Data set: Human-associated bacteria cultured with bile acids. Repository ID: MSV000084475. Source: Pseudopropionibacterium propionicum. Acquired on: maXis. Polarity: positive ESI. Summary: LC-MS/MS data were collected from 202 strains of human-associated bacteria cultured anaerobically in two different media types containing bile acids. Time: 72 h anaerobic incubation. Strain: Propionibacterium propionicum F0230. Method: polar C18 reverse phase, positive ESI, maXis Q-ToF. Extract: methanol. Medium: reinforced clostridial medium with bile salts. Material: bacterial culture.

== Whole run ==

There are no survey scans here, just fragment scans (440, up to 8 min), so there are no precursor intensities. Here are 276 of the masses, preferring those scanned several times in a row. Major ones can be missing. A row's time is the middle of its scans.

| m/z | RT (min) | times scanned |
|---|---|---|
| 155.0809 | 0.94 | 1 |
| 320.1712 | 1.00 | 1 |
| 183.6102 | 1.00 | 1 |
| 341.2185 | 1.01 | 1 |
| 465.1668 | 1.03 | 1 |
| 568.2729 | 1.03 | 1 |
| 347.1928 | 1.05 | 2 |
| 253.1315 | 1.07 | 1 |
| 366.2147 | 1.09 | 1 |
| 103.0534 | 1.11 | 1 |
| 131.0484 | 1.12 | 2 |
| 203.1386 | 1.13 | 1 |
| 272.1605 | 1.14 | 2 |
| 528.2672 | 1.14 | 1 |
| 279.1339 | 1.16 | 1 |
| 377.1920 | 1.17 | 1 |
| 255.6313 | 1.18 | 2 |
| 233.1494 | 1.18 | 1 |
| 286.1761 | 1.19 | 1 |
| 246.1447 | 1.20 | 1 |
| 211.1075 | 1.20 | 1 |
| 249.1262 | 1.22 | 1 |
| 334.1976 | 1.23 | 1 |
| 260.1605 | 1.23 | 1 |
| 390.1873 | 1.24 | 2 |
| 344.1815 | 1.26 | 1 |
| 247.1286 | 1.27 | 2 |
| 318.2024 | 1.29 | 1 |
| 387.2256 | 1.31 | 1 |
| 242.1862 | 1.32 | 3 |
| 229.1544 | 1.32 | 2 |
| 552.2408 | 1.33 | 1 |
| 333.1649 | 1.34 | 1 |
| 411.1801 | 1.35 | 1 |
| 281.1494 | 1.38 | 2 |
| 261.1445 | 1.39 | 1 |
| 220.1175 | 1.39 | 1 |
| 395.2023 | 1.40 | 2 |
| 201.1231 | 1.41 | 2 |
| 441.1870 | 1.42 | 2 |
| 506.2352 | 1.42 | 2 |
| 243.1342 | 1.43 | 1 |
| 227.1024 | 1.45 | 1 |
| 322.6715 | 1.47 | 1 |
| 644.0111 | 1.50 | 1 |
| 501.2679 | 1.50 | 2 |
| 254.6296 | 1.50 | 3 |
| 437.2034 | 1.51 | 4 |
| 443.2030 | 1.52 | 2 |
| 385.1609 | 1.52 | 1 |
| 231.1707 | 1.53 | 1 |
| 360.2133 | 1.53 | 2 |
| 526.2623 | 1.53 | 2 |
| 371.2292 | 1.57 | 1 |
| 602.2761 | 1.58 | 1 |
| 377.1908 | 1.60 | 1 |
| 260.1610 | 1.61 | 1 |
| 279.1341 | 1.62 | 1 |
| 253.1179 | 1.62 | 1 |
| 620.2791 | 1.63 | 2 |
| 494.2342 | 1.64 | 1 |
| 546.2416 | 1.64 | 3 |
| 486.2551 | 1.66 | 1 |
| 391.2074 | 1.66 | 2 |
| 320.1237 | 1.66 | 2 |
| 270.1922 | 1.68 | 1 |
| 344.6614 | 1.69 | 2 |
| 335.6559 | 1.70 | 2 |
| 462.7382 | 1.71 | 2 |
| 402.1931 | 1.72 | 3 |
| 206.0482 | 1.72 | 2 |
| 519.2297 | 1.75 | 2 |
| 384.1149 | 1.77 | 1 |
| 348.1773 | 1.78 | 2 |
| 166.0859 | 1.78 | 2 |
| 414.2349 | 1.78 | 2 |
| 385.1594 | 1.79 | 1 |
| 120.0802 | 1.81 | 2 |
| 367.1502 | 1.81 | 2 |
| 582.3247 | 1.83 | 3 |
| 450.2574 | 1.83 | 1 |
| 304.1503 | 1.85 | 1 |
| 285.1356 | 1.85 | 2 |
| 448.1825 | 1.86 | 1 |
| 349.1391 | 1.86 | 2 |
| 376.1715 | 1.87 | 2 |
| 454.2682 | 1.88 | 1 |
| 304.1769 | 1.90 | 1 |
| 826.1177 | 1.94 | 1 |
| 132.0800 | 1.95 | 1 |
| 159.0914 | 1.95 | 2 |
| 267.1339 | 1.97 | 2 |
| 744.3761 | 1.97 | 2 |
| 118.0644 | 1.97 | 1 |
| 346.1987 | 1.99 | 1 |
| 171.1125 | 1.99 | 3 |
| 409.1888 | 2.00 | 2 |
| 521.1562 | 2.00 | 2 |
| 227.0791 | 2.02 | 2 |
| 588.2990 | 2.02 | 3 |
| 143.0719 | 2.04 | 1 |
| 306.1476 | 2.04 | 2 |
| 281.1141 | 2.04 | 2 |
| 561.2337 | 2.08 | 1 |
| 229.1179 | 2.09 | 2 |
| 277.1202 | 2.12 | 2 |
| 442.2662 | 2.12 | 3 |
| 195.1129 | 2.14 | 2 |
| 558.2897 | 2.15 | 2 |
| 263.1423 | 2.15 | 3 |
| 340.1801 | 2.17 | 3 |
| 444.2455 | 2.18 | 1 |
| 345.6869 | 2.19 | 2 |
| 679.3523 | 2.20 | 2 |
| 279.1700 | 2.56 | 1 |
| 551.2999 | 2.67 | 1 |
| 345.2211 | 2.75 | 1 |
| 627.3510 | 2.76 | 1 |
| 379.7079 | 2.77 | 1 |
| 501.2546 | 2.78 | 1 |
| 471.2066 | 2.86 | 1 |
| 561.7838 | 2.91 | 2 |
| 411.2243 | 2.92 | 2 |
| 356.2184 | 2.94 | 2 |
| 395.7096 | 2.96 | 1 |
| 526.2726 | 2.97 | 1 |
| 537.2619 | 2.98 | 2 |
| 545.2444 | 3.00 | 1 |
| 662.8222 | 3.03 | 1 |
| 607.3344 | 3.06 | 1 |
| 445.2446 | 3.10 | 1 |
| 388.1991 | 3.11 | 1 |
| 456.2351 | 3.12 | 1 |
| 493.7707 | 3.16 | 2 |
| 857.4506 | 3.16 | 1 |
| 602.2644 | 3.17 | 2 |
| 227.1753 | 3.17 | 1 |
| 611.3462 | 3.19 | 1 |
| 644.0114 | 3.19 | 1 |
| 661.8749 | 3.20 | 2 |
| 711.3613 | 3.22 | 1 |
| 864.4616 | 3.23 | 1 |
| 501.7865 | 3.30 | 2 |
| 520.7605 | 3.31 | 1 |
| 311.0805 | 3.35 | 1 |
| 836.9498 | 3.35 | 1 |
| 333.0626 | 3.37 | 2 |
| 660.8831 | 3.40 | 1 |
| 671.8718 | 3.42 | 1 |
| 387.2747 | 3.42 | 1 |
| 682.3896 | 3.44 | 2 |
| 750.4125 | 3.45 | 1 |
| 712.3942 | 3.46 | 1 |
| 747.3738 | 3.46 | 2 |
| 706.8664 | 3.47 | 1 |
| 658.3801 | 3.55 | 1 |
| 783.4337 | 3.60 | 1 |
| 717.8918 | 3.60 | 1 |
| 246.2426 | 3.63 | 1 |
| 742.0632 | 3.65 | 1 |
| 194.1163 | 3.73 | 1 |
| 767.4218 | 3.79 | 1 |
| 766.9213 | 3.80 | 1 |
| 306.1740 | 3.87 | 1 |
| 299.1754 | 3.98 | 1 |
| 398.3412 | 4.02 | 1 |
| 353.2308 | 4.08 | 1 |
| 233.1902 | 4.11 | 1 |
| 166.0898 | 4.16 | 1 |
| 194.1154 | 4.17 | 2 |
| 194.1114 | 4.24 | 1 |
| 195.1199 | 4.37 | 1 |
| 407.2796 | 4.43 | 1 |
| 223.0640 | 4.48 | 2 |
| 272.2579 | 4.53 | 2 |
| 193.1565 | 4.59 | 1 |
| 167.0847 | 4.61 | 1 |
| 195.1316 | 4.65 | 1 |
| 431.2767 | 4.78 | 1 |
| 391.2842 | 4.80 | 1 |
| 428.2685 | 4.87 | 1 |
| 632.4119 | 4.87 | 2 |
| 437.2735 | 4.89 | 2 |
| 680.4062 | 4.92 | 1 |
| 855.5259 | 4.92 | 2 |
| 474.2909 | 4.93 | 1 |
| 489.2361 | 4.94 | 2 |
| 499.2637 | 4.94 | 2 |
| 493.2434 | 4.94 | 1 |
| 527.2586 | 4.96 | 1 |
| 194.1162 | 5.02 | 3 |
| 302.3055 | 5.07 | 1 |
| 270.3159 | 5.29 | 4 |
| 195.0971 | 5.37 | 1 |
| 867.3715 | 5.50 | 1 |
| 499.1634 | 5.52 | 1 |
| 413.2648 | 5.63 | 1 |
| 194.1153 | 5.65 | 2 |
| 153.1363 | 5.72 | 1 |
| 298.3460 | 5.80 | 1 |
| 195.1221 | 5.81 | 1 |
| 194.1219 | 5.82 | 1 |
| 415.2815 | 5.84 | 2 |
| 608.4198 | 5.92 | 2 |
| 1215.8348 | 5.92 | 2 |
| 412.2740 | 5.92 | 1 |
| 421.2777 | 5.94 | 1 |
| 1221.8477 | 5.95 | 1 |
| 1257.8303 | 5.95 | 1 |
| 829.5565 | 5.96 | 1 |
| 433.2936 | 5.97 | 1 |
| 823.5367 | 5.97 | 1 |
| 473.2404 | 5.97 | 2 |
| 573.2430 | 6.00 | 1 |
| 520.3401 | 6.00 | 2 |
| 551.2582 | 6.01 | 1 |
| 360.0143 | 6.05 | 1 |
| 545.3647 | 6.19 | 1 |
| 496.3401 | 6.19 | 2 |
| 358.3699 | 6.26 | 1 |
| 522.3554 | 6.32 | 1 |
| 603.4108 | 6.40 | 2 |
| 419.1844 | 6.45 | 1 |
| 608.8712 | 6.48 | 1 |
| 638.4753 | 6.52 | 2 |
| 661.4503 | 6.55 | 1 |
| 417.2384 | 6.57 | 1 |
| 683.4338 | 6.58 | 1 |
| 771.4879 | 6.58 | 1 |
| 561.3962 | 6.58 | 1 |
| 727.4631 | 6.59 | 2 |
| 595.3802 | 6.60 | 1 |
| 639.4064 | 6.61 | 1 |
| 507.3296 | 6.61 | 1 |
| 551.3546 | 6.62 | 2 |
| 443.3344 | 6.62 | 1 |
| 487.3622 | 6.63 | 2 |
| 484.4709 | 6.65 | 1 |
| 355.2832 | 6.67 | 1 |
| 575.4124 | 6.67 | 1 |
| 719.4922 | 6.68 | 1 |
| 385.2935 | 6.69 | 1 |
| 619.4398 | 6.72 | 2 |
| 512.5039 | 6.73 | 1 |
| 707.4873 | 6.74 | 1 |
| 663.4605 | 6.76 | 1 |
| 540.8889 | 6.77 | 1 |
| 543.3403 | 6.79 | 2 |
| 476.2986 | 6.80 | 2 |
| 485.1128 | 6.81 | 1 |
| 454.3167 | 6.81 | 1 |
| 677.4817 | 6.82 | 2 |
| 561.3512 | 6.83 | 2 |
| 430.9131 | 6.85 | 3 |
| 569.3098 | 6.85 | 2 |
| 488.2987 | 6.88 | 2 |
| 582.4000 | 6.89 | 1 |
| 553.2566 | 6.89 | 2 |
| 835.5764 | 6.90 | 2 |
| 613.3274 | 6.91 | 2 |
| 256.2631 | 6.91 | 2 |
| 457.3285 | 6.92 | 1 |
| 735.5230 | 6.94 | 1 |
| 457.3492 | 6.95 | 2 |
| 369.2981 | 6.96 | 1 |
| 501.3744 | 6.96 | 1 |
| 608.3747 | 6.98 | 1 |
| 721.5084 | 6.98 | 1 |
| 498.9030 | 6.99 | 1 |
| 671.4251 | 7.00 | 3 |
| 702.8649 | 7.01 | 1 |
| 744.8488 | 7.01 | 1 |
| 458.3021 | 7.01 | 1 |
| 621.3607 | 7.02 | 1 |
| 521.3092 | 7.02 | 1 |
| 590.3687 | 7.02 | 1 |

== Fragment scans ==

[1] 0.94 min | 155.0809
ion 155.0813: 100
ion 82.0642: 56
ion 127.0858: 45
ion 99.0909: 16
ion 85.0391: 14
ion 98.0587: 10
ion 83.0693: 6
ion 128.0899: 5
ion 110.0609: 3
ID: [M+H]+ of C7H10N2O2; probably Cyclo-prolylglycine, O=C1NCC(=O)N2CCCC12 or a near isomer. Estimated probability 0.81. Likely class: Carboxylic acids and derivatives.
Annotated peaks:
- 155.0813 precursor
- 127.0858 C6H11N2O+ (CO lost)
- 110.0609 C6H8NO+ (CH3NO lost)
- 99.0909 C5H11N2+ (C2O2 lost)
- 85.0391 C3H5N2O+ (C4H6O lost)
- 82.0642 C5H8N+ (C2H3NO2 lost)

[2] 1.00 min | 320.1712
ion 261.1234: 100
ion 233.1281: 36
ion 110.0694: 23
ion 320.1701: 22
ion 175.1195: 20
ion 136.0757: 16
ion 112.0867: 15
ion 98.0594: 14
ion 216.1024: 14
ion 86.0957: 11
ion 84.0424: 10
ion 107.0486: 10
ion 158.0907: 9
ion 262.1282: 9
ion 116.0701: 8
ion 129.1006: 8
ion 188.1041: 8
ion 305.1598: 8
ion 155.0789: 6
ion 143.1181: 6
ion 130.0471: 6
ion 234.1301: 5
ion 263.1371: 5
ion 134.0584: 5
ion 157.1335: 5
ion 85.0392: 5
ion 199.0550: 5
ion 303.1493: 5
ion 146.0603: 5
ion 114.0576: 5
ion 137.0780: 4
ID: [M+H]+ of C15H21N5O3; a weak lead is N=C(N)NCCCC1NC(=O)C(Cc2ccc(O)cc2)NC1=O or something close to it. Estimated probability 0.61.
Annotated peaks:
- 320.1701 precursor
- 261.1234 C14H17N2O3+ (CH5N3 lost)
- 233.1281 C13H17N2O2+ (C2H5N3O lost)
- 216.1024 C13H14NO2+
- 175.1195 C6H15N4O2+
- 157.1335 C8H17N2O+
- 146.0603 C9H8NO+
- 143.1181 C7H15N2O+
- 136.0757 C8H10NO+
- 116.0701 C5H10NO2+
- 112.0867 C5H10N3+
- 107.0486 C7H7O+
- 98.0594 C5H8NO+
- 86.0957 C5H12N+
- 85.0392 C3H5N2O+

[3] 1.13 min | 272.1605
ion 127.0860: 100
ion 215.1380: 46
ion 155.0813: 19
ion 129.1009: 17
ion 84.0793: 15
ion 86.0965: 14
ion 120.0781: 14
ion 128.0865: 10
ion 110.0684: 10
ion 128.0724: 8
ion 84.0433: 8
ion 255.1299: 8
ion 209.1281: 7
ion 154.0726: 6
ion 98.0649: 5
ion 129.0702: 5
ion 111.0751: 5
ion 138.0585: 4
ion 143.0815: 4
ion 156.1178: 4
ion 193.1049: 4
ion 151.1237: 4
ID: [M+H]+ of C12H21N3O4; a weak lead is Gly-Pro-Val, CC(C)C(NC(=O)C1CCCN1C(=O)CN)C(=O)O or something close to it. Estimated probability 0.65.
Annotated peaks:
- 215.1380 C10H19N2O3+ (C2H3NO lost)
- 209.1281 C11H17N2O2+ (CH5NO2 lost)
- 155.0813 C7H11N2O2+
- 151.1237 C9H15N2+
- 143.0815 C6H11N2O2+
- 129.0702 C10H9+
- 127.0860 C6H11N2O+
- 86.0965 C5H12N+

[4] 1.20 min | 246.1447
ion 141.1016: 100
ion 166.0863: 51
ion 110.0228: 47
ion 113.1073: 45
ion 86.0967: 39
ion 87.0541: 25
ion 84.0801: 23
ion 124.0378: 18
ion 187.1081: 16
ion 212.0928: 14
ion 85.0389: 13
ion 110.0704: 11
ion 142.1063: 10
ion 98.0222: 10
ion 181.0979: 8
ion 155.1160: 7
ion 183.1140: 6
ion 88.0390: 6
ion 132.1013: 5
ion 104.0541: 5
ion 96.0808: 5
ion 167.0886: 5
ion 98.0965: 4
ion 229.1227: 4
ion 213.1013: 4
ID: [M+H]+ of C10H19N3O4; a weak lead is Asn-Leu, CC(C)CC(NC(=O)C(N)CC(N)=O)C(=O)O or something close to it. Estimated probability 0.63. Likely class: Carboxylic acids and derivatives.
Annotated peaks:
- 187.1081 C8H15N2O3+ (C2H5NO lost)
- 181.0979 C9H13N2O2+
- 166.0863 C9H12NO2+
- 141.1016 C7H13N2O+
- 132.1013 C6H14NO2+
- 113.1073 C6H13N2+
- 110.0704 C5H8N3+
- 110.0228 C5H4NO2+
- 98.0965 C6H12N+
- 96.0808 C6H10N+
- 88.0390 C3H6NO2+
- 86.0967 C5H12N+
- 85.0389 C3H5N2O+
- 84.0801 C5H10N+

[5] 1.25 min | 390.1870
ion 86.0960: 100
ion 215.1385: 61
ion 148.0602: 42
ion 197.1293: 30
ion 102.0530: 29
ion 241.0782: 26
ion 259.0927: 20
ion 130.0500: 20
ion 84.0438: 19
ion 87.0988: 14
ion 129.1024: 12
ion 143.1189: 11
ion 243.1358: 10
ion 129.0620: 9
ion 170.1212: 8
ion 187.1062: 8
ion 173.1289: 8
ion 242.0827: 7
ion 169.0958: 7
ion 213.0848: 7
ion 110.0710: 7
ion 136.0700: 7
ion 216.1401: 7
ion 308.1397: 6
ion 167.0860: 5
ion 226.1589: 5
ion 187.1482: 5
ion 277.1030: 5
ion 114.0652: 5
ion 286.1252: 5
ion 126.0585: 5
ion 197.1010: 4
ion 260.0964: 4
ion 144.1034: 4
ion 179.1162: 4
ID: [M+H]+ of C16H27N3O8; a weak lead is Glu-Leu-Glu, CC(C)CC(NC(=O)C(N)CCC(=O)O)C(=O)NC(CCC(=O)O)C(=O)O or something close to it. Estimated probability 0.59. Likely class: Polypeptides.
Annotated peaks:
- 286.1252 C8H20N3O8+
- 277.1030 C10H17N2O7+
- 259.0927 C10H15N2O6+
- 243.1358 C14H17N3O+•
- 215.1385 C10H19N2O3+
- 197.1293 C10H17N2O2+
- 187.1482 C14H19+
- 173.1289 C8H17N2O2+
- 167.0860 C13H11+
- 148.0602 C5H10NO4+
- 143.1189 C7H15N2O+
- 130.0500 C5H8NO3+
- 129.1024 C6H13N2O+
- 114.0652 C4H8N3O+
- 110.0710 C5H8N3+
- 86.0960 C5H12N+
- 84.0438 C4H6NO+

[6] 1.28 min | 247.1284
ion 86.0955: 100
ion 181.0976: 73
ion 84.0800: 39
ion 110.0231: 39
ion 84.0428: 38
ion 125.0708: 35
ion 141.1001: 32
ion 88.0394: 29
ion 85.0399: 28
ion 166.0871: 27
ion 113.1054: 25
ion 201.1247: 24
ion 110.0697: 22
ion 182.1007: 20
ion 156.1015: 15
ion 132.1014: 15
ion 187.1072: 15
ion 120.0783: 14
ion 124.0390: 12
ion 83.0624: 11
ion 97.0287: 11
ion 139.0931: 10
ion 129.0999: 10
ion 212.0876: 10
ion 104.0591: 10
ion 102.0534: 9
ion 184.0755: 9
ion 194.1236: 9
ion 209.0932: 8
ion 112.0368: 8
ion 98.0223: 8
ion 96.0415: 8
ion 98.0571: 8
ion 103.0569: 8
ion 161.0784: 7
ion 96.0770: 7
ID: [M+H]+ of C10H18N2O5; probably aspartylleucine, CC(C)CC(NC(=O)C(N)CC(=O)O)C(=O)O or a near isomer. Estimated probability 0.78. Likely class: Carboxylic acids and derivatives.
Ranked candidates for C10H18N2O5 [M+H]+:
- aspartylleucine, CC(C)CC(NC(=O)C(N)CC(=O)O)C(=O)O 36%
- Asp-Ile, CCC(C)C(NC(=O)C(N)CC(=O)O)C(=O)O 4%
- not listed 60%
Annotated peaks:
- 187.1072 C8H15N2O3+ (C2H4O2 lost)
- 181.0976 C9H13N2O2+
- 166.0871 C9H12NO2+
- 156.1015 C8H14NO2+ (C2H5NO3 lost)
- 132.1014 C6H14NO2+
- 125.0708 C6H9N2O+
- 124.0390 C6H6NO2+
- 110.0231 C5H4NO2+
- 97.0287 C5H5O2+
- 88.0394 C3H6NO2+
- 86.0955 C5H12N+
- 85.0399 C3H5N2O+
- 84.0800 C5H10N+

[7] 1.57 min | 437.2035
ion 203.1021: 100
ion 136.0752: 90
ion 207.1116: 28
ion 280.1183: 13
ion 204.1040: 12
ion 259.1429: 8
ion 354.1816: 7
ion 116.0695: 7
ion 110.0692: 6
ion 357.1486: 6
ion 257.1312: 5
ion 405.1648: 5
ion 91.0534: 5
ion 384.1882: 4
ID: C20H29N4O7+; most likely C20H28N4O7 as [M+H]+. No structure assigned. Estimated probability 0.98. Likely class: Polypeptides.
Annotated peaks:
- 280.1183 C14H18NO5+
- 259.1429 C15H19N2O2+
- 207.1116 C11H15N2O2+
- 203.1021 C8H15N2O4+
- 136.0752 C8H10NO+
- 91.0534 C7H7+

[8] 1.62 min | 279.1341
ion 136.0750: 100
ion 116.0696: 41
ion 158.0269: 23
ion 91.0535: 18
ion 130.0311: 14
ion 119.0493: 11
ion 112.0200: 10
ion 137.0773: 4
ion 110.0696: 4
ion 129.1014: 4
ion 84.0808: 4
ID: C14H18N2O4, [M+H]+: tyrosyl-proline or an isomer (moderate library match). NC(Cc1ccc(O)cc1)C(=O)N1CCCC1C(=O)O.
Annotated peaks:
- 136.0750 C8H10NO+
- 119.0493 C8H7O+
- 116.0696 C5H10NO2+
- 91.0535 C7H7+
- 84.0808 C5H10N+

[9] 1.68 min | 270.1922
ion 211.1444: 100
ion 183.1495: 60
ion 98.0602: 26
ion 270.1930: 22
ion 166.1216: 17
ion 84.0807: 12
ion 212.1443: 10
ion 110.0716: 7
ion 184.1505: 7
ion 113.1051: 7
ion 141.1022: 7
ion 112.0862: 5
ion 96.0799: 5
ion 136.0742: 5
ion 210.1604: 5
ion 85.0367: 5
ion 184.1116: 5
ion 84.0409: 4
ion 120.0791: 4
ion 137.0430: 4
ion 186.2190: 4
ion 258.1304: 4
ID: [M+H]+ of C12H23N5O2; a weak lead is cyclo(L-Leu-Arg), CC(C)CC1NC(=O)C(CCCNC(=N)N)NC1=O or something close to it. Estimated probability 0.51. Likely class: Carboxylic acids and derivatives.
Ranked candidates for C12H23N5O2 [M+H]+:
- cyclo(L-Leu-Arg), CC(C)CC1NC(=O)C(CCCNC(=N)N)NC1=O 44%
- CCC(C)C1NC(=O)C(CCCNC(=N)N)NC1=O (in silico) 7%
- not listed 49%
Annotated peaks:
- 270.1930 precursor
- 211.1444 C11H19N2O2+ (CH5N3 lost)
- 210.1604 C11H20N3O+ (CH4N2O lost)
- 183.1495 C10H19N2O+ (C2H5N3O lost)
- 141.1022 C7H13N2O+
- 112.0862 C5H10N3+
- 110.0716 C5H8N3+
- 98.0602 C5H8NO+
- 96.0799 C6H10N+
- 84.0807 C5H10N+

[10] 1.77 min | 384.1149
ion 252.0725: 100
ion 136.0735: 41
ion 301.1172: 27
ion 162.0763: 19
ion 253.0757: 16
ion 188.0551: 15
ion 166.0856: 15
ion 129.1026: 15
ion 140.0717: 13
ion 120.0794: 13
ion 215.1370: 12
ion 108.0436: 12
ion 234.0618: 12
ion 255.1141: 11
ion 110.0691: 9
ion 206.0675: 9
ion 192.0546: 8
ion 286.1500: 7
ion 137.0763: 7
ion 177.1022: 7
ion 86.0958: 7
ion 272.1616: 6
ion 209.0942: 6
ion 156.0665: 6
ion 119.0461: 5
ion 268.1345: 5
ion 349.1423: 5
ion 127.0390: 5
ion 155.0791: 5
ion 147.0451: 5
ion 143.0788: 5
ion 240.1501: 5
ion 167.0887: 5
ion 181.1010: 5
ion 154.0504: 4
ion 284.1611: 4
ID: [M+H]+ of C14H17N5O8; best candidate, uncertain: S-N6-succinyladenosine, O=C(O)CC(Nc1ncnc2c1ncn2C1OC(CO)C(O)C1O)C(=O)O. Estimated probability 0.67.
Ranked candidates for C14H17N5O8 [M+H]+:
- S-N6-succinyladenosine, O=C(O)CC(Nc1ncnc2c1ncn2C1OC(CO)C(O)C1O)C(=O)O 67%
- not listed 33%
Annotated peaks:
- 252.0725 C9H10N5O4+
- 206.0675 C8H8N5O2+
- 188.0551 C7H10NO5+
- 177.1022 C10H13N2O+
- 166.0856 C9H12NO2+
- 162.0763 C6H12NO4+
- 156.0665 C7H10NO3+
- 154.0504 C7H8NO3+
- 129.1026 C6H13N2O+
- 127.0390 C6H7O3+
- 108.0436 C6H6NO+
- 86.0958 C5H12N+

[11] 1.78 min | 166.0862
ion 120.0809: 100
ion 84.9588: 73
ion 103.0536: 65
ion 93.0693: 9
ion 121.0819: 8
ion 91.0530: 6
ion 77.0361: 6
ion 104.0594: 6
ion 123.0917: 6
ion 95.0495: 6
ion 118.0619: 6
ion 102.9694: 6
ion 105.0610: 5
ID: Likely Phenylalanine, NC(Cc1ccccc1)C(=O)O (C9H11NO2, [M+H]+). Estimated probability 0.88. Likely class: Carboxylic acids and derivatives.
Ranked candidates for C9H11NO2 [M+H]+:
- Phenylalanine, NC(Cc1ccccc1)C(=O)O 88%
- not listed 12%
Annotated peaks:
- 120.0809 C8H10N+ phenylalanine immonium
- 103.0536 C8H7+ (CH5NO2 lost)
- 95.0495 C6H7O+ (C3H5NO lost)
- 93.0693 C7H9+ (piece *Cc1ccccc1)

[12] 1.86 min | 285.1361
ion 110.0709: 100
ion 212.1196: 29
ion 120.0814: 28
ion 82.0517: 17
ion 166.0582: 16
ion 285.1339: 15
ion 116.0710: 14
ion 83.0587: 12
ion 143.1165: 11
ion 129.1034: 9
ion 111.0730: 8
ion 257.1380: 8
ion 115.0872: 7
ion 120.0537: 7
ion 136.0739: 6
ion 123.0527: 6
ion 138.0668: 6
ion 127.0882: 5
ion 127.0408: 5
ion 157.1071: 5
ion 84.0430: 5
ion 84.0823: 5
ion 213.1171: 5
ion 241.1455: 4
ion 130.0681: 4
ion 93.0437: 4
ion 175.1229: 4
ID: [M+H]+ of C15H16N4O2; a weak lead is CYCLO(-HIS-PHE), O=C1NC(Cc2cnc[nH]2)C(=O)NC1Cc1ccccc1 or something close to it. Estimated probability 0.59.
Annotated peaks:
- 285.1339 precursor
- 241.1455 C14H17N4+ (CO2 lost)
- 175.1229 C11H15N2+
- 138.0668 C6H8N3O+
- 120.0814 C8H10N+
- 116.0710 C5H10NO2+
- 115.0872 C5H11N2O+
- 110.0709 C5H8N3+

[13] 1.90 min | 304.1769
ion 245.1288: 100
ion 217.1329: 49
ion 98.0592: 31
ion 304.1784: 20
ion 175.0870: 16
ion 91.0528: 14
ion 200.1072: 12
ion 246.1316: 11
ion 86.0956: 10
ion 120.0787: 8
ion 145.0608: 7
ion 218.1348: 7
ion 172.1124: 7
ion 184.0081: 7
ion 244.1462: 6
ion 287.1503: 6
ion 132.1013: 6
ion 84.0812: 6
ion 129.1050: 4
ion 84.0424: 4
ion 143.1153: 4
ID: [M+H]+ of C15H21N5O2; probably N=C(N)NCCCC1NC(=O)C(Cc2ccccc2)NC1=O or a near isomer. Estimated probability 0.73. Likely class: Carboxylic acids and derivatives.
Annotated peaks:
- 304.1784 precursor
- 287.1503 C15H19N4O2+ (NH3 lost)
- 245.1288 C14H17N2O2+ (CH5N3 lost)
- 217.1329 C13H17N2O+ (C2H5N3O lost)
- 200.1072 C13H14NO+
- 175.0870 C10H11N2O+
- 172.1124 C12H14N+
- 132.1013 C6H14NO2+
- 98.0592 C5H8NO+
- 86.0956 C5H12N+
- 84.0812 C5H10N+

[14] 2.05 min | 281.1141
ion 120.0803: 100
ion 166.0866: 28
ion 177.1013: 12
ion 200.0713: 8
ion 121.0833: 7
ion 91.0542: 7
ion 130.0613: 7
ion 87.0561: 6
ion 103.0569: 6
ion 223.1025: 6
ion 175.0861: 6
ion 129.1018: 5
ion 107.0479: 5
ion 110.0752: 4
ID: Asp-Phe, NC(CC(=O)O)C(=O)NC(Cc1ccccc1)C(=O)O or a close isomer (C13H16N2O5, [M+H]+). Estimated probability 0.92.
Annotated peaks:
- 200.0713 C12H10NO2+
- 177.1013 C10H13N2O+
- 175.0861 C10H11N2O+
- 166.0866 C9H12NO2+
- 129.1018 C6H13N2O+
- 120.0803 C8H10N+
- 91.0542 C7H7+
- 87.0561 C3H7N2O+

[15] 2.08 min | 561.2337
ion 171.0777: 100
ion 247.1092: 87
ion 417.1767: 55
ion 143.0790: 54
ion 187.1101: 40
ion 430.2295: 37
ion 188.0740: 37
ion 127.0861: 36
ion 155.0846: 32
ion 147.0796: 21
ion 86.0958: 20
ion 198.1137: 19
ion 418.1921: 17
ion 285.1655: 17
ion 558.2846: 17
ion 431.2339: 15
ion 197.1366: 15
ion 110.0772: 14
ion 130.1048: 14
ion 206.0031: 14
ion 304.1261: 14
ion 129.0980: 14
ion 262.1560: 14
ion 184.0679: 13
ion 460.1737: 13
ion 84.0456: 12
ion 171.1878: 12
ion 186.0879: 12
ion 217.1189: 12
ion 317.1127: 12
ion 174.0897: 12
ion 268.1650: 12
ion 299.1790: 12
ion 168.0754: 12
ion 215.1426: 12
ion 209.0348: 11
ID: [M+NH4]+ of C23H34N3O10P; a weak lead is phosphoramidon, CC(C)CC(NP(=O)(O)OC1OC(C)C(O)C(O)C1O)C(=O)NC(Cc1c[nH]c2ccccc12)C(=O)O or something close to it. This scan alone may not settle the call. Estimated probability 0.64.
Ranked candidates for C23H34N3O10P [M+NH4]+:
- phosphoramidon, CC(C)CC(NP(=O)(O)OC1OC(C)C(O)C(O)C1O)C(=O)NC(Cc1c[nH]c2ccccc12)C(=O)O 35%
- not listed 65%
Annotated peaks:
- 285.1655 C10H25N2O7+
- 268.1650 C13H22N3O3+
- 217.1189 C9H17N2O4+
- 174.0897 C9H10N4+•
- 171.0777 C5H16O4P+
- 155.0846 C12H11+
- 127.0861 C6H11N2O+
- 86.0958 C5H12N+

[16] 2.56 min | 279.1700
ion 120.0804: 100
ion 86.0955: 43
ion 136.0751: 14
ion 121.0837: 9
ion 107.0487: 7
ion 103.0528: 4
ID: [M+H]+ of C15H22N2O3; probably H-Ile-Phe, CCC(C)C(N)C(=O)NC(Cc1ccccc1)C(=O)O or a near isomer. Estimated probability 0.83. Likely class: Carboxylic acids and derivatives.
Annotated peaks:
- 136.0751 C8H10NO+
- 120.0804 C8H10N+
- 107.0487 C7H7O+
- 86.0955 C5H12N+

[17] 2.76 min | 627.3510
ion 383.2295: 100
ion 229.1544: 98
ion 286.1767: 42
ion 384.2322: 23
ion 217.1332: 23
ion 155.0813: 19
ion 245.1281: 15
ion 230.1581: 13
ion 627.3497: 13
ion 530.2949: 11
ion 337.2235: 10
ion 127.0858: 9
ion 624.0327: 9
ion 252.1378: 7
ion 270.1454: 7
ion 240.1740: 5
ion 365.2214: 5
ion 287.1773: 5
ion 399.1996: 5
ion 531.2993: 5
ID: [M+H]+ of C32H46N6O7; probably Isoleucine, L-prolyl-phenylalanyl-prolylglycyl-prolyl-, CCC(C)C(NC(=O)C1CCCN1C(=O)CNC(=O)C1CCCN1C(=O)C(Cc1ccccc1)NC(=O)C1CCCN1)C(=O)O or a near isomer. Estimated probability 0.71. Likely class: Polypeptides.
Annotated peaks:
- 627.3497 precursor
- 530.2949 C27H40N5O6+ (C5H7NO lost)
- 399.1996 C16H27N6O6+
- 383.2295 C18H31N4O5+
- 365.2214 C23H29N2O2+
- 286.1767 C13H24N3O4+
- 270.1454 C12H20N3O4+
- 252.1378 C17H18NO+
- 245.1281 C14H17N2O2+
- 240.1740 C17H22N+
- 229.1544 C11H21N2O3+
- 217.1332 C13H17N2O+
- 155.0813 C7H11N2O2+
- 127.0858 C6H11N2O+

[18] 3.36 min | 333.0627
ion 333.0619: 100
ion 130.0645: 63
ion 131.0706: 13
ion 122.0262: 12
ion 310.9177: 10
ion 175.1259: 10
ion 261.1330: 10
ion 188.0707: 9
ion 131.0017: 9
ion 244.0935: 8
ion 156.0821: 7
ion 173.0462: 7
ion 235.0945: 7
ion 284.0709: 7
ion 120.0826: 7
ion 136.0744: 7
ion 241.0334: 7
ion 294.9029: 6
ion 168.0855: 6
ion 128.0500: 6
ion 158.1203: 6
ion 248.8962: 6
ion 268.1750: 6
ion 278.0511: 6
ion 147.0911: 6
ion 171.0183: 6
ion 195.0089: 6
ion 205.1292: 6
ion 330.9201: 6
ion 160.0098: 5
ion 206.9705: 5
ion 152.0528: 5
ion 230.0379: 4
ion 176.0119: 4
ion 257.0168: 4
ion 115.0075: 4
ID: [M+Na]+ of C12H14N4O4S; best candidate, uncertain: Sulfadimethoxine, COc1cc(NS(=O)(=O)c2ccc(N)cc2)nc(OC)n1. Estimated probability 0.52. Likely class: Benzene and substituted derivatives. This ion alone may not settle the call.
Annotated peaks:
- 333.0619 precursor
- 284.0709 C11H14N3O4S+ (CNNa lost)
- 244.0935 C10H13N4NaO2+•
- 241.0334 C9H6N4NaO3+ (C3H8OS lost)
- 235.0945 C12H12N4Na+ (H2O4S lost)
- 230.0379 C11H8N3OS+
- 195.0089 C7H8NaO3S+
- 188.0707 C11H10NO2+
- 176.0119 C4H6N3O3S+
- 152.0528 C8H10NS+
- 147.0911 C9H11N2+
- 136.0744 C6H8N4+•
- 130.0645 C9H8N+
- 122.0262 C3H8NO2S+

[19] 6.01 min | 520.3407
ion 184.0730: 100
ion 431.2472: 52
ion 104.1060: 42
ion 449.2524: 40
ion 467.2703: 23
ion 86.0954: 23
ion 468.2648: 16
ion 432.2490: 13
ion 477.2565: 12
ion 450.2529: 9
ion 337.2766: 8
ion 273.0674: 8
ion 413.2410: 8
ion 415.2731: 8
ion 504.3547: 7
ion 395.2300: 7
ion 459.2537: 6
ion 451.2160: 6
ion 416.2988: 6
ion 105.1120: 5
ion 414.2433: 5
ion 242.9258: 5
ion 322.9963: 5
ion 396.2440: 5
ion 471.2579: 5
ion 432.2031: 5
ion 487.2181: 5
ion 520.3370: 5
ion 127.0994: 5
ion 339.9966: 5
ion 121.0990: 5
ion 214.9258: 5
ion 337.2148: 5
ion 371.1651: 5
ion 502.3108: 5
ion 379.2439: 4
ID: LPC 18:2, C26H50NO7P, [M+H]+; lysophosphatidylcholine by its class-specific fragments. The chain is known only by its carbons and double bonds.
Annotated peaks:
- 520.3370 precursor
- 337.2148 C16H34O5P+
- 184.0730 C5H15NO4P+
- 104.1060 C5H14NO+

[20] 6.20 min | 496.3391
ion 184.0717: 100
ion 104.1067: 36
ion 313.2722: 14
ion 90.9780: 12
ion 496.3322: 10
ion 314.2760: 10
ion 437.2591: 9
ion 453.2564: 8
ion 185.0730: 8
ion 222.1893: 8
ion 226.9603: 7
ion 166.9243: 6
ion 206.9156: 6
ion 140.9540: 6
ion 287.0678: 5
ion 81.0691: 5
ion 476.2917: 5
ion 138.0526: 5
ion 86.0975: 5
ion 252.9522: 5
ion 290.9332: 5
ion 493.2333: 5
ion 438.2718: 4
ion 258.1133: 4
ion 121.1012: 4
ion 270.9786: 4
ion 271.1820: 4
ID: [M+H]+ of LPC 16:0, C24H50NO7P (rule-based lipid annotation). The spectrum gives chain length, not branching or attachment site.
Annotated peaks:
- 313.2722 C19H37O3+
- 121.1012 C9H13+
- 104.1067 C5H14NO+
- 81.0691 C6H9+

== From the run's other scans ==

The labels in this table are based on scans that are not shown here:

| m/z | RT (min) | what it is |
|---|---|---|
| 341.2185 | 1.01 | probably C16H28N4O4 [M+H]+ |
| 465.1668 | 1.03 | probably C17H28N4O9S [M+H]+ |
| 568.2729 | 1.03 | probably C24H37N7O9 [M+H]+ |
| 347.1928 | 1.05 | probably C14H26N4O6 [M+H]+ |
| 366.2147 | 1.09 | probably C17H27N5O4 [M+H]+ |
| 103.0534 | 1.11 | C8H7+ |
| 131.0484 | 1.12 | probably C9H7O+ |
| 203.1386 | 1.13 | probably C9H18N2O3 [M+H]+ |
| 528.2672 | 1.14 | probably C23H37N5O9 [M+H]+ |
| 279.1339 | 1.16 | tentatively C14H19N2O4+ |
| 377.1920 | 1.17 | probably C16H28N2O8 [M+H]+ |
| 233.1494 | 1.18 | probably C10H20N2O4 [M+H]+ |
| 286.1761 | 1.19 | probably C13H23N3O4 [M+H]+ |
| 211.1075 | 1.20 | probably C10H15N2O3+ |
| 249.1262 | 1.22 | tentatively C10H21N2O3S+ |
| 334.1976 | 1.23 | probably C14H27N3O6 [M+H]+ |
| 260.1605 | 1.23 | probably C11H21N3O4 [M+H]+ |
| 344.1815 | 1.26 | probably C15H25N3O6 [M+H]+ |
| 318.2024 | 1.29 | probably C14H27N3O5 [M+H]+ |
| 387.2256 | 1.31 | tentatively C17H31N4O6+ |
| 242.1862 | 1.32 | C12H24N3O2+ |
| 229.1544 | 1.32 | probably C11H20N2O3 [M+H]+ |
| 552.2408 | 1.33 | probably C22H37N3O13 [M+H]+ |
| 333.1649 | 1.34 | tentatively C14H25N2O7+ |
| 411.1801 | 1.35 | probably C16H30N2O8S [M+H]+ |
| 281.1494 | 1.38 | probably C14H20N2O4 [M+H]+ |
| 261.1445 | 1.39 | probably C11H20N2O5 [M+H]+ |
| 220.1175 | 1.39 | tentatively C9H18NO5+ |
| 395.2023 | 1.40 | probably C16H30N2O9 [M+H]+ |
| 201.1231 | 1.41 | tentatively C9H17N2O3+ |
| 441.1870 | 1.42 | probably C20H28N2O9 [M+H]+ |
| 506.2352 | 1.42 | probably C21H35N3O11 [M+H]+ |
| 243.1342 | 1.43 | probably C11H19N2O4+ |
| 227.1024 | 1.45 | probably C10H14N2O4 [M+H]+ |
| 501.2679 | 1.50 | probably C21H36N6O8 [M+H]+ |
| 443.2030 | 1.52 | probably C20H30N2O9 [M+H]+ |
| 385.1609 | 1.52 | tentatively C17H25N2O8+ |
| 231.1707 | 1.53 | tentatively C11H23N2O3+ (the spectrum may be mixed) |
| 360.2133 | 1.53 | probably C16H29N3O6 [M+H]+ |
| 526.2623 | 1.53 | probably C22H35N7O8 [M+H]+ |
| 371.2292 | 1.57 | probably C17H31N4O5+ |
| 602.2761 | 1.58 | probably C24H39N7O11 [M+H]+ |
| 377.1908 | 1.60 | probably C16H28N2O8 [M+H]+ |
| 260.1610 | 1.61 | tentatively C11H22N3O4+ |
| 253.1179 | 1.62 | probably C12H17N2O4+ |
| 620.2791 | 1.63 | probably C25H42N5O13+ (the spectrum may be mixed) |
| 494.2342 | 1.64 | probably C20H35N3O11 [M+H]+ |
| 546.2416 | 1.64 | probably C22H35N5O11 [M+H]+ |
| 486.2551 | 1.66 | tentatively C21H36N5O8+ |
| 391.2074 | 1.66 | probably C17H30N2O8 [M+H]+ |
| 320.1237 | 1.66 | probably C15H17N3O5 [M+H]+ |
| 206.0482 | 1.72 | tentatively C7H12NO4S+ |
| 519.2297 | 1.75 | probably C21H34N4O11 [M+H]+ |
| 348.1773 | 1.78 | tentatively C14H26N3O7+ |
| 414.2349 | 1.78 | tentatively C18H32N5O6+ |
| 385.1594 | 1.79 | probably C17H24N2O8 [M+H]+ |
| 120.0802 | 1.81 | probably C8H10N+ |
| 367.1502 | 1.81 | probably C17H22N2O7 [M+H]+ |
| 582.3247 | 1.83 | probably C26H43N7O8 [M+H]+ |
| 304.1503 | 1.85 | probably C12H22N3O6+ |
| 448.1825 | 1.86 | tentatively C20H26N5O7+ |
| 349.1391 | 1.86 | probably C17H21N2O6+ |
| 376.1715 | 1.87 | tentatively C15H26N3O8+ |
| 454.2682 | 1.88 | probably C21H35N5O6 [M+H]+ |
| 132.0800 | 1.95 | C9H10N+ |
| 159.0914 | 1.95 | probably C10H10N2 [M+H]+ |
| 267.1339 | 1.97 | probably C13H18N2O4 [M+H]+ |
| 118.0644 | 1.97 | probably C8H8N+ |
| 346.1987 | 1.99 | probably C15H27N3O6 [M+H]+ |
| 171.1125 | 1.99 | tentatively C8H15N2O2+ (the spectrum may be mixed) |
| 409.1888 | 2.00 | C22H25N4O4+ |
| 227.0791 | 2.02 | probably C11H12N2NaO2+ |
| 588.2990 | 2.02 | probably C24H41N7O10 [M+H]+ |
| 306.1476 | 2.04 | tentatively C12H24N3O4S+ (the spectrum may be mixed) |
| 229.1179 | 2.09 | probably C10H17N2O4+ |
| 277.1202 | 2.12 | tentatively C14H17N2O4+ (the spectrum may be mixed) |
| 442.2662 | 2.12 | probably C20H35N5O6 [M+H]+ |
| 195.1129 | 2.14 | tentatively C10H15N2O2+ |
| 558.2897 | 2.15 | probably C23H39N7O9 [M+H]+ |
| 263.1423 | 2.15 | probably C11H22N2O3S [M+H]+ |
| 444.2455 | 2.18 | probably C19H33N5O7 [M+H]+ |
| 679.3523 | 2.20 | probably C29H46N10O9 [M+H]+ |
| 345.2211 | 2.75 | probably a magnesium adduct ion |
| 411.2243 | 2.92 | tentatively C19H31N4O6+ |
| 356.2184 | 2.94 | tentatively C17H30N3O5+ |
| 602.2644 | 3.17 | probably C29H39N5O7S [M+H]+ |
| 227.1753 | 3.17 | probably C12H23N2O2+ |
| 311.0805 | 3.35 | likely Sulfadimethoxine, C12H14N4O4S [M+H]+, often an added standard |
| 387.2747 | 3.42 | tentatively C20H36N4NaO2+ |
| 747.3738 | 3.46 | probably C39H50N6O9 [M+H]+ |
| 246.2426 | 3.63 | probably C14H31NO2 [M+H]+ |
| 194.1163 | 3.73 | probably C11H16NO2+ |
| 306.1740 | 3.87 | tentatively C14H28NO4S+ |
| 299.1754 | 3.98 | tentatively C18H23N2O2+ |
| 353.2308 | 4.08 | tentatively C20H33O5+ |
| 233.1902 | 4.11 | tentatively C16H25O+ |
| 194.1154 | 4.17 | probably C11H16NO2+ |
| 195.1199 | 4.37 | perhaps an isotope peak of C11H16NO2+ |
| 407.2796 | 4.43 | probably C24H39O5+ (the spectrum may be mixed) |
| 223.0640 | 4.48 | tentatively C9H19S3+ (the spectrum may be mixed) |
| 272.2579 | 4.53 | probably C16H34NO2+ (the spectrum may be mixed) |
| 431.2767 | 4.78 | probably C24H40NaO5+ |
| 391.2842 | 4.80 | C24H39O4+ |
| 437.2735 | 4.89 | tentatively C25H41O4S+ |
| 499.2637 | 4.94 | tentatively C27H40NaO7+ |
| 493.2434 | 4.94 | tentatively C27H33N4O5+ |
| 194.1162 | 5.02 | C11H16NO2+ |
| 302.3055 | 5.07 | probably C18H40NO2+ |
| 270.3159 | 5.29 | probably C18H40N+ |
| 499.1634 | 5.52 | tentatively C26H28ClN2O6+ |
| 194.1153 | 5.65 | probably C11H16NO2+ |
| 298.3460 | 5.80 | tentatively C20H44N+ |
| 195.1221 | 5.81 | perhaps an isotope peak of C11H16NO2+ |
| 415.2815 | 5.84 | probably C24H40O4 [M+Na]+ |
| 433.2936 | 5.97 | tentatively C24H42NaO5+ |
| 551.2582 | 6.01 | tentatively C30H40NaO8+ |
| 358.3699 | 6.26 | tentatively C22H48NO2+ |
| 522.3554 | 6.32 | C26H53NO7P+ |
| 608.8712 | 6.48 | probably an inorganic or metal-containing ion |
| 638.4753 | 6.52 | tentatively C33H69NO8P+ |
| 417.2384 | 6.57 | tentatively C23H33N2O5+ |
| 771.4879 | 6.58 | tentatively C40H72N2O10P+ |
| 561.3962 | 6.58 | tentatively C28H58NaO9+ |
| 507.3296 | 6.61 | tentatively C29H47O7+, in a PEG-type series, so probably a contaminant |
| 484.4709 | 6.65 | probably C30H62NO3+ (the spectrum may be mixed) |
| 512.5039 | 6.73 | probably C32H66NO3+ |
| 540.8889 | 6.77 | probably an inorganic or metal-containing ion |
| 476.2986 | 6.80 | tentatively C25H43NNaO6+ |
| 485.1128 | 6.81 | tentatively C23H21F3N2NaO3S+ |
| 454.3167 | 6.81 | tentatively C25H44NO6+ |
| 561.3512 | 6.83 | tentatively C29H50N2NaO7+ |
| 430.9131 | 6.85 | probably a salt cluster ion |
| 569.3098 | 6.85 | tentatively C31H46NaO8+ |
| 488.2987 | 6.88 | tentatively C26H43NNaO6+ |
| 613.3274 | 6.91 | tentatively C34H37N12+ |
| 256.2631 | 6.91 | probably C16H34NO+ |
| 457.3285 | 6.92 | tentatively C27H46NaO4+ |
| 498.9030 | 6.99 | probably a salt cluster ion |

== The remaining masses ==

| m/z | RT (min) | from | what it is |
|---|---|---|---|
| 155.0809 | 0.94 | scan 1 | likely Cyclo-prolylglycine or an isomer, C7H10N2O2 [M+H]+ |
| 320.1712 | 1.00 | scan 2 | tentatively N=C(N)NCCCC1NC(=O)C(Cc2ccc(O)cc2)NC1=O or an isomer, C15H21N5O3 [M+H]+ |
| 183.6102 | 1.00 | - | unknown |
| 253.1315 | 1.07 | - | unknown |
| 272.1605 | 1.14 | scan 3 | tentatively Gly-Pro-Val or an isomer, C12H21N3O4 [M+H]+ |
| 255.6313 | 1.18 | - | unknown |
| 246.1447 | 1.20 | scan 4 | tentatively Asn-Leu or an isomer, C10H19N3O4 [M+H]+ |
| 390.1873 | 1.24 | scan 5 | tentatively Glu-Leu-Glu or an isomer, C16H27N3O8 [M+H]+ |
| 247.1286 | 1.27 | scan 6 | likely aspartylleucine or an isomer, C10H18N2O5 [M+H]+ |
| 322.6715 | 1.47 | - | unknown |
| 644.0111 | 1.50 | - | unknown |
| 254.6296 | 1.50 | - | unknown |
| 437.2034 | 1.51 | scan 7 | probably C20H28N4O7 [M+H]+ |
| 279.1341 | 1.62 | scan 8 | tentatively tyrosyl-proline or an isomer, C14H18N2O4 [M+H]+ |
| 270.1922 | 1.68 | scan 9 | tentatively cyclo(L-Leu-Arg) or an isomer, C12H23N5O2 [M+H]+ |
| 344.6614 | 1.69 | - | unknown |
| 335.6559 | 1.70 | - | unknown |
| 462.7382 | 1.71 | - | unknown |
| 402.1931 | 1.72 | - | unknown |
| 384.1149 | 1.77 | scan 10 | tentatively S-N6-succinyladenosine, C14H17N5O8 [M+H]+ |
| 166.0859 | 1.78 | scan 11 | likely Phenylalanine, C9H11NO2 [M+H]+ |
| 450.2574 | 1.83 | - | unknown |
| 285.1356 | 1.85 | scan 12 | tentatively CYCLO(-HIS-PHE) or an isomer, C15H16N4O2 [M+H]+ |
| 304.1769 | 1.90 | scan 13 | likely N=C(N)NCCCC1NC(=O)C(Cc2ccccc2)NC1=O or an isomer, C15H21N5O2 [M+H]+ |
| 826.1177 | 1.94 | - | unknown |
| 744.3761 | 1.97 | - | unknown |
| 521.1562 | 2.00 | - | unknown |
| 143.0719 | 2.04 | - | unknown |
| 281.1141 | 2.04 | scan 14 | Asp-Phe or an isomer, C13H16N2O5 [M+H]+ |
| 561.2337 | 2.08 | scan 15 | tentatively phosphoramidon or an isomer, C23H34N3O10P [M+NH4]+ |
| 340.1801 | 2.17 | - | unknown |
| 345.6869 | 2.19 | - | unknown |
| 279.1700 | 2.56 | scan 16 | likely H-Ile-Phe or an isomer, C15H22N2O3 [M+H]+ |
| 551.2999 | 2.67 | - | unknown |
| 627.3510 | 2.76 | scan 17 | likely Isoleucine, L-prolyl-phenylalanyl-prolylglycyl-prolyl- or an isomer, C32H46N6O7 [M+H]+ |
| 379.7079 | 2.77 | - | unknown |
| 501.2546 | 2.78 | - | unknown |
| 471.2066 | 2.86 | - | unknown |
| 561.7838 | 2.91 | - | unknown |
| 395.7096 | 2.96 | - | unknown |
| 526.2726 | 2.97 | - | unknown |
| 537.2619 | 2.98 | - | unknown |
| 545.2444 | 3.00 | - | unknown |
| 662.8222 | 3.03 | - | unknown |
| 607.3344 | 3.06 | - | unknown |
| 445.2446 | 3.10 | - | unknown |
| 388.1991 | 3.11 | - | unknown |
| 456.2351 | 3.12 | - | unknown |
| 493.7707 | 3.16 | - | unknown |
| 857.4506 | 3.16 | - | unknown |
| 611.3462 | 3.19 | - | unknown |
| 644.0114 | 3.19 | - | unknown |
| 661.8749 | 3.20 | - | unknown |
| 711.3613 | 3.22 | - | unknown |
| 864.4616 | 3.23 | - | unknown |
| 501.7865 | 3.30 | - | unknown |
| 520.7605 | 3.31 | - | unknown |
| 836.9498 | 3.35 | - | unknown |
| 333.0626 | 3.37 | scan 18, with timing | probably [M+Na]+ of the molecule that gives 311.0805 (likely Sulfadimethoxine), often an added standard |
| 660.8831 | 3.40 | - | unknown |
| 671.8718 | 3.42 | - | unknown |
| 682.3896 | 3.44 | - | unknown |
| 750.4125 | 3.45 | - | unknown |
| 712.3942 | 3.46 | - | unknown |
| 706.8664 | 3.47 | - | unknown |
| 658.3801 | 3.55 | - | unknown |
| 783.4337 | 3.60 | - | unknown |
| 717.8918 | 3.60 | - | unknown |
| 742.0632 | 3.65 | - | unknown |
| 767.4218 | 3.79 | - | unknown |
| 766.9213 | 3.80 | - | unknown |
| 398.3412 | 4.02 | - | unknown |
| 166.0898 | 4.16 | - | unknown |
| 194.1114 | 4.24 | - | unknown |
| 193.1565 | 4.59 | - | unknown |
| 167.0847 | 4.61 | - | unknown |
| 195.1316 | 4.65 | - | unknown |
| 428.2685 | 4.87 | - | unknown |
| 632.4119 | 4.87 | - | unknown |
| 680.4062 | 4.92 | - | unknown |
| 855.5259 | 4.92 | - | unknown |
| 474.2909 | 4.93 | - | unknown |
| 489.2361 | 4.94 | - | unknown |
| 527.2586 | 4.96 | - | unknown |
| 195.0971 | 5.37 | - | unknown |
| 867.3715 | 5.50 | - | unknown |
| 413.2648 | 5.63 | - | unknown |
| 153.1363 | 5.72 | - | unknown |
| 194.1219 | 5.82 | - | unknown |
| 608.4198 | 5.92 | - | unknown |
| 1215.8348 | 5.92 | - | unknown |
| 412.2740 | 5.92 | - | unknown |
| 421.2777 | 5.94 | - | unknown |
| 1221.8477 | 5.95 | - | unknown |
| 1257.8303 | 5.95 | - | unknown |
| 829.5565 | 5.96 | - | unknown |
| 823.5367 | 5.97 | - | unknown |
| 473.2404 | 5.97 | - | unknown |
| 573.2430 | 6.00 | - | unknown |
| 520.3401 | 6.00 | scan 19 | LPC 18:2, C26H50NO7P [M+H]+ |
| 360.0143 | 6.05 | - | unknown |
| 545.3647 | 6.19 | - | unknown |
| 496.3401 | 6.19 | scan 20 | LPC 16:0, C24H50NO7P [M+H]+ |
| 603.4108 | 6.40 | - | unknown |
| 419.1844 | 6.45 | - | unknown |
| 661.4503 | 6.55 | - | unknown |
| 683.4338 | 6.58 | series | probably a PEG-type polymer or detergent, one of a series with steps of C2H4O |
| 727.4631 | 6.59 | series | probably a PEG-type polymer or detergent, one of a series with steps of C2H4O |
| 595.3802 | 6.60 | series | probably a PEG-type polymer or detergent, one of a series with steps of C2H4O |
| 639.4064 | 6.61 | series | probably a PEG-type polymer or detergent, one of a series with steps of C2H4O |
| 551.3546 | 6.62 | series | probably a PEG-type polymer or detergent, one of a series with steps of C2H4O |
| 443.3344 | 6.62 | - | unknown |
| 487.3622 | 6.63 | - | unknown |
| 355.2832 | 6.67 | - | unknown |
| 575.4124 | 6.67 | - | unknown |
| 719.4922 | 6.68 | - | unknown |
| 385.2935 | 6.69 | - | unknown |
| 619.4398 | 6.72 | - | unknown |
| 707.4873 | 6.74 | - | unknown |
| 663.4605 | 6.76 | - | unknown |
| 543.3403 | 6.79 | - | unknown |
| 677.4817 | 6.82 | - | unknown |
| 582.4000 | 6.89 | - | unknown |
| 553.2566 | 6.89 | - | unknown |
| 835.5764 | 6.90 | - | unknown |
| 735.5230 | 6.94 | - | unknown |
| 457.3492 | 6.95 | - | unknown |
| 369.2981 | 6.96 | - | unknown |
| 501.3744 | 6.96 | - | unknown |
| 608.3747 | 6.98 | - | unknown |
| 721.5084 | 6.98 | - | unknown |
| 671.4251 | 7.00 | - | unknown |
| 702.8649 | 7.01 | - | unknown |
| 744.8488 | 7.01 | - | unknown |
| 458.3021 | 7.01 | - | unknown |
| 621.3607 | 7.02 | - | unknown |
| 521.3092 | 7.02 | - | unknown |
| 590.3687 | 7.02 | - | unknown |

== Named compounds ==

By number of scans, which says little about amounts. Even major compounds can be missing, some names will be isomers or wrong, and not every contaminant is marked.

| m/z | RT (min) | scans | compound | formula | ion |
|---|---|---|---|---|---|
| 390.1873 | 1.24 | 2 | tentatively Glu-Leu-Glu or an isomer | C16H27N3O8 | [M+H]+ |
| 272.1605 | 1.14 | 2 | tentatively Gly-Pro-Val or an isomer | C12H21N3O4 | [M+H]+ |
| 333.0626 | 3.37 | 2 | likely Sulfadimethoxine, often an added standard | C12H14N4O4S | probably [M+Na]+ |
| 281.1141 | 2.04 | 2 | Asp-Phe or an isomer | C13H16N2O5 | [M+H]+ |
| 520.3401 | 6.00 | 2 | LPC 18:2 | C26H50NO7P | [M+H]+ |
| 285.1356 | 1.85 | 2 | tentatively CYCLO(-HIS-PHE) or an isomer | C15H16N4O2 | [M+H]+ |
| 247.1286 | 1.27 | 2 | likely aspartylleucine or an isomer | C10H18N2O5 | [M+H]+ |
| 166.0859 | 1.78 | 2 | likely Phenylalanine | C9H11NO2 | [M+H]+ |
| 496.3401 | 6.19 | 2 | LPC 16:0 | C24H50NO7P | [M+H]+ |
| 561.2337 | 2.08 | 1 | tentatively phosphoramidon or an isomer | C23H34N3O10P | [M+NH4]+ |
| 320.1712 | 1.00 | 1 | tentatively N=C(N)NCCCC1NC(=O)C(Cc2ccc(O)cc2)NC1=O or an isomer | C15H21N5O3 | [M+H]+ |
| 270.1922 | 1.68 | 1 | tentatively cyclo(L-Leu-Arg) or an isomer | C12H23N5O2 | [M+H]+ |
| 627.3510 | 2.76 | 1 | likely Isoleucine, L-prolyl-phenylalanyl-prolylglycyl-prolyl- or an isomer | C32H46N6O7 | [M+H]+ |
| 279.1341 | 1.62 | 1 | tentatively tyrosyl-proline or an isomer | C14H18N2O4 | [M+H]+ |
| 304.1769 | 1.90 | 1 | likely N=C(N)NCCCC1NC(=O)C(Cc2ccccc2)NC1=O or an isomer | C15H21N5O2 | [M+H]+ |
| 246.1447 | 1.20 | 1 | tentatively Asn-Leu or an isomer | C10H19N3O4 | [M+H]+ |
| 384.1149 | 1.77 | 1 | tentatively S-N6-succinyladenosine | C14H17N5O8 | [M+H]+ |
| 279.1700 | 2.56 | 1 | likely H-Ile-Phe or an isomer | C15H22N2O3 | [M+H]+ |
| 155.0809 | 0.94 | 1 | likely Cyclo-prolylglycine or an isomer | C7H10N2O2 | [M+H]+ |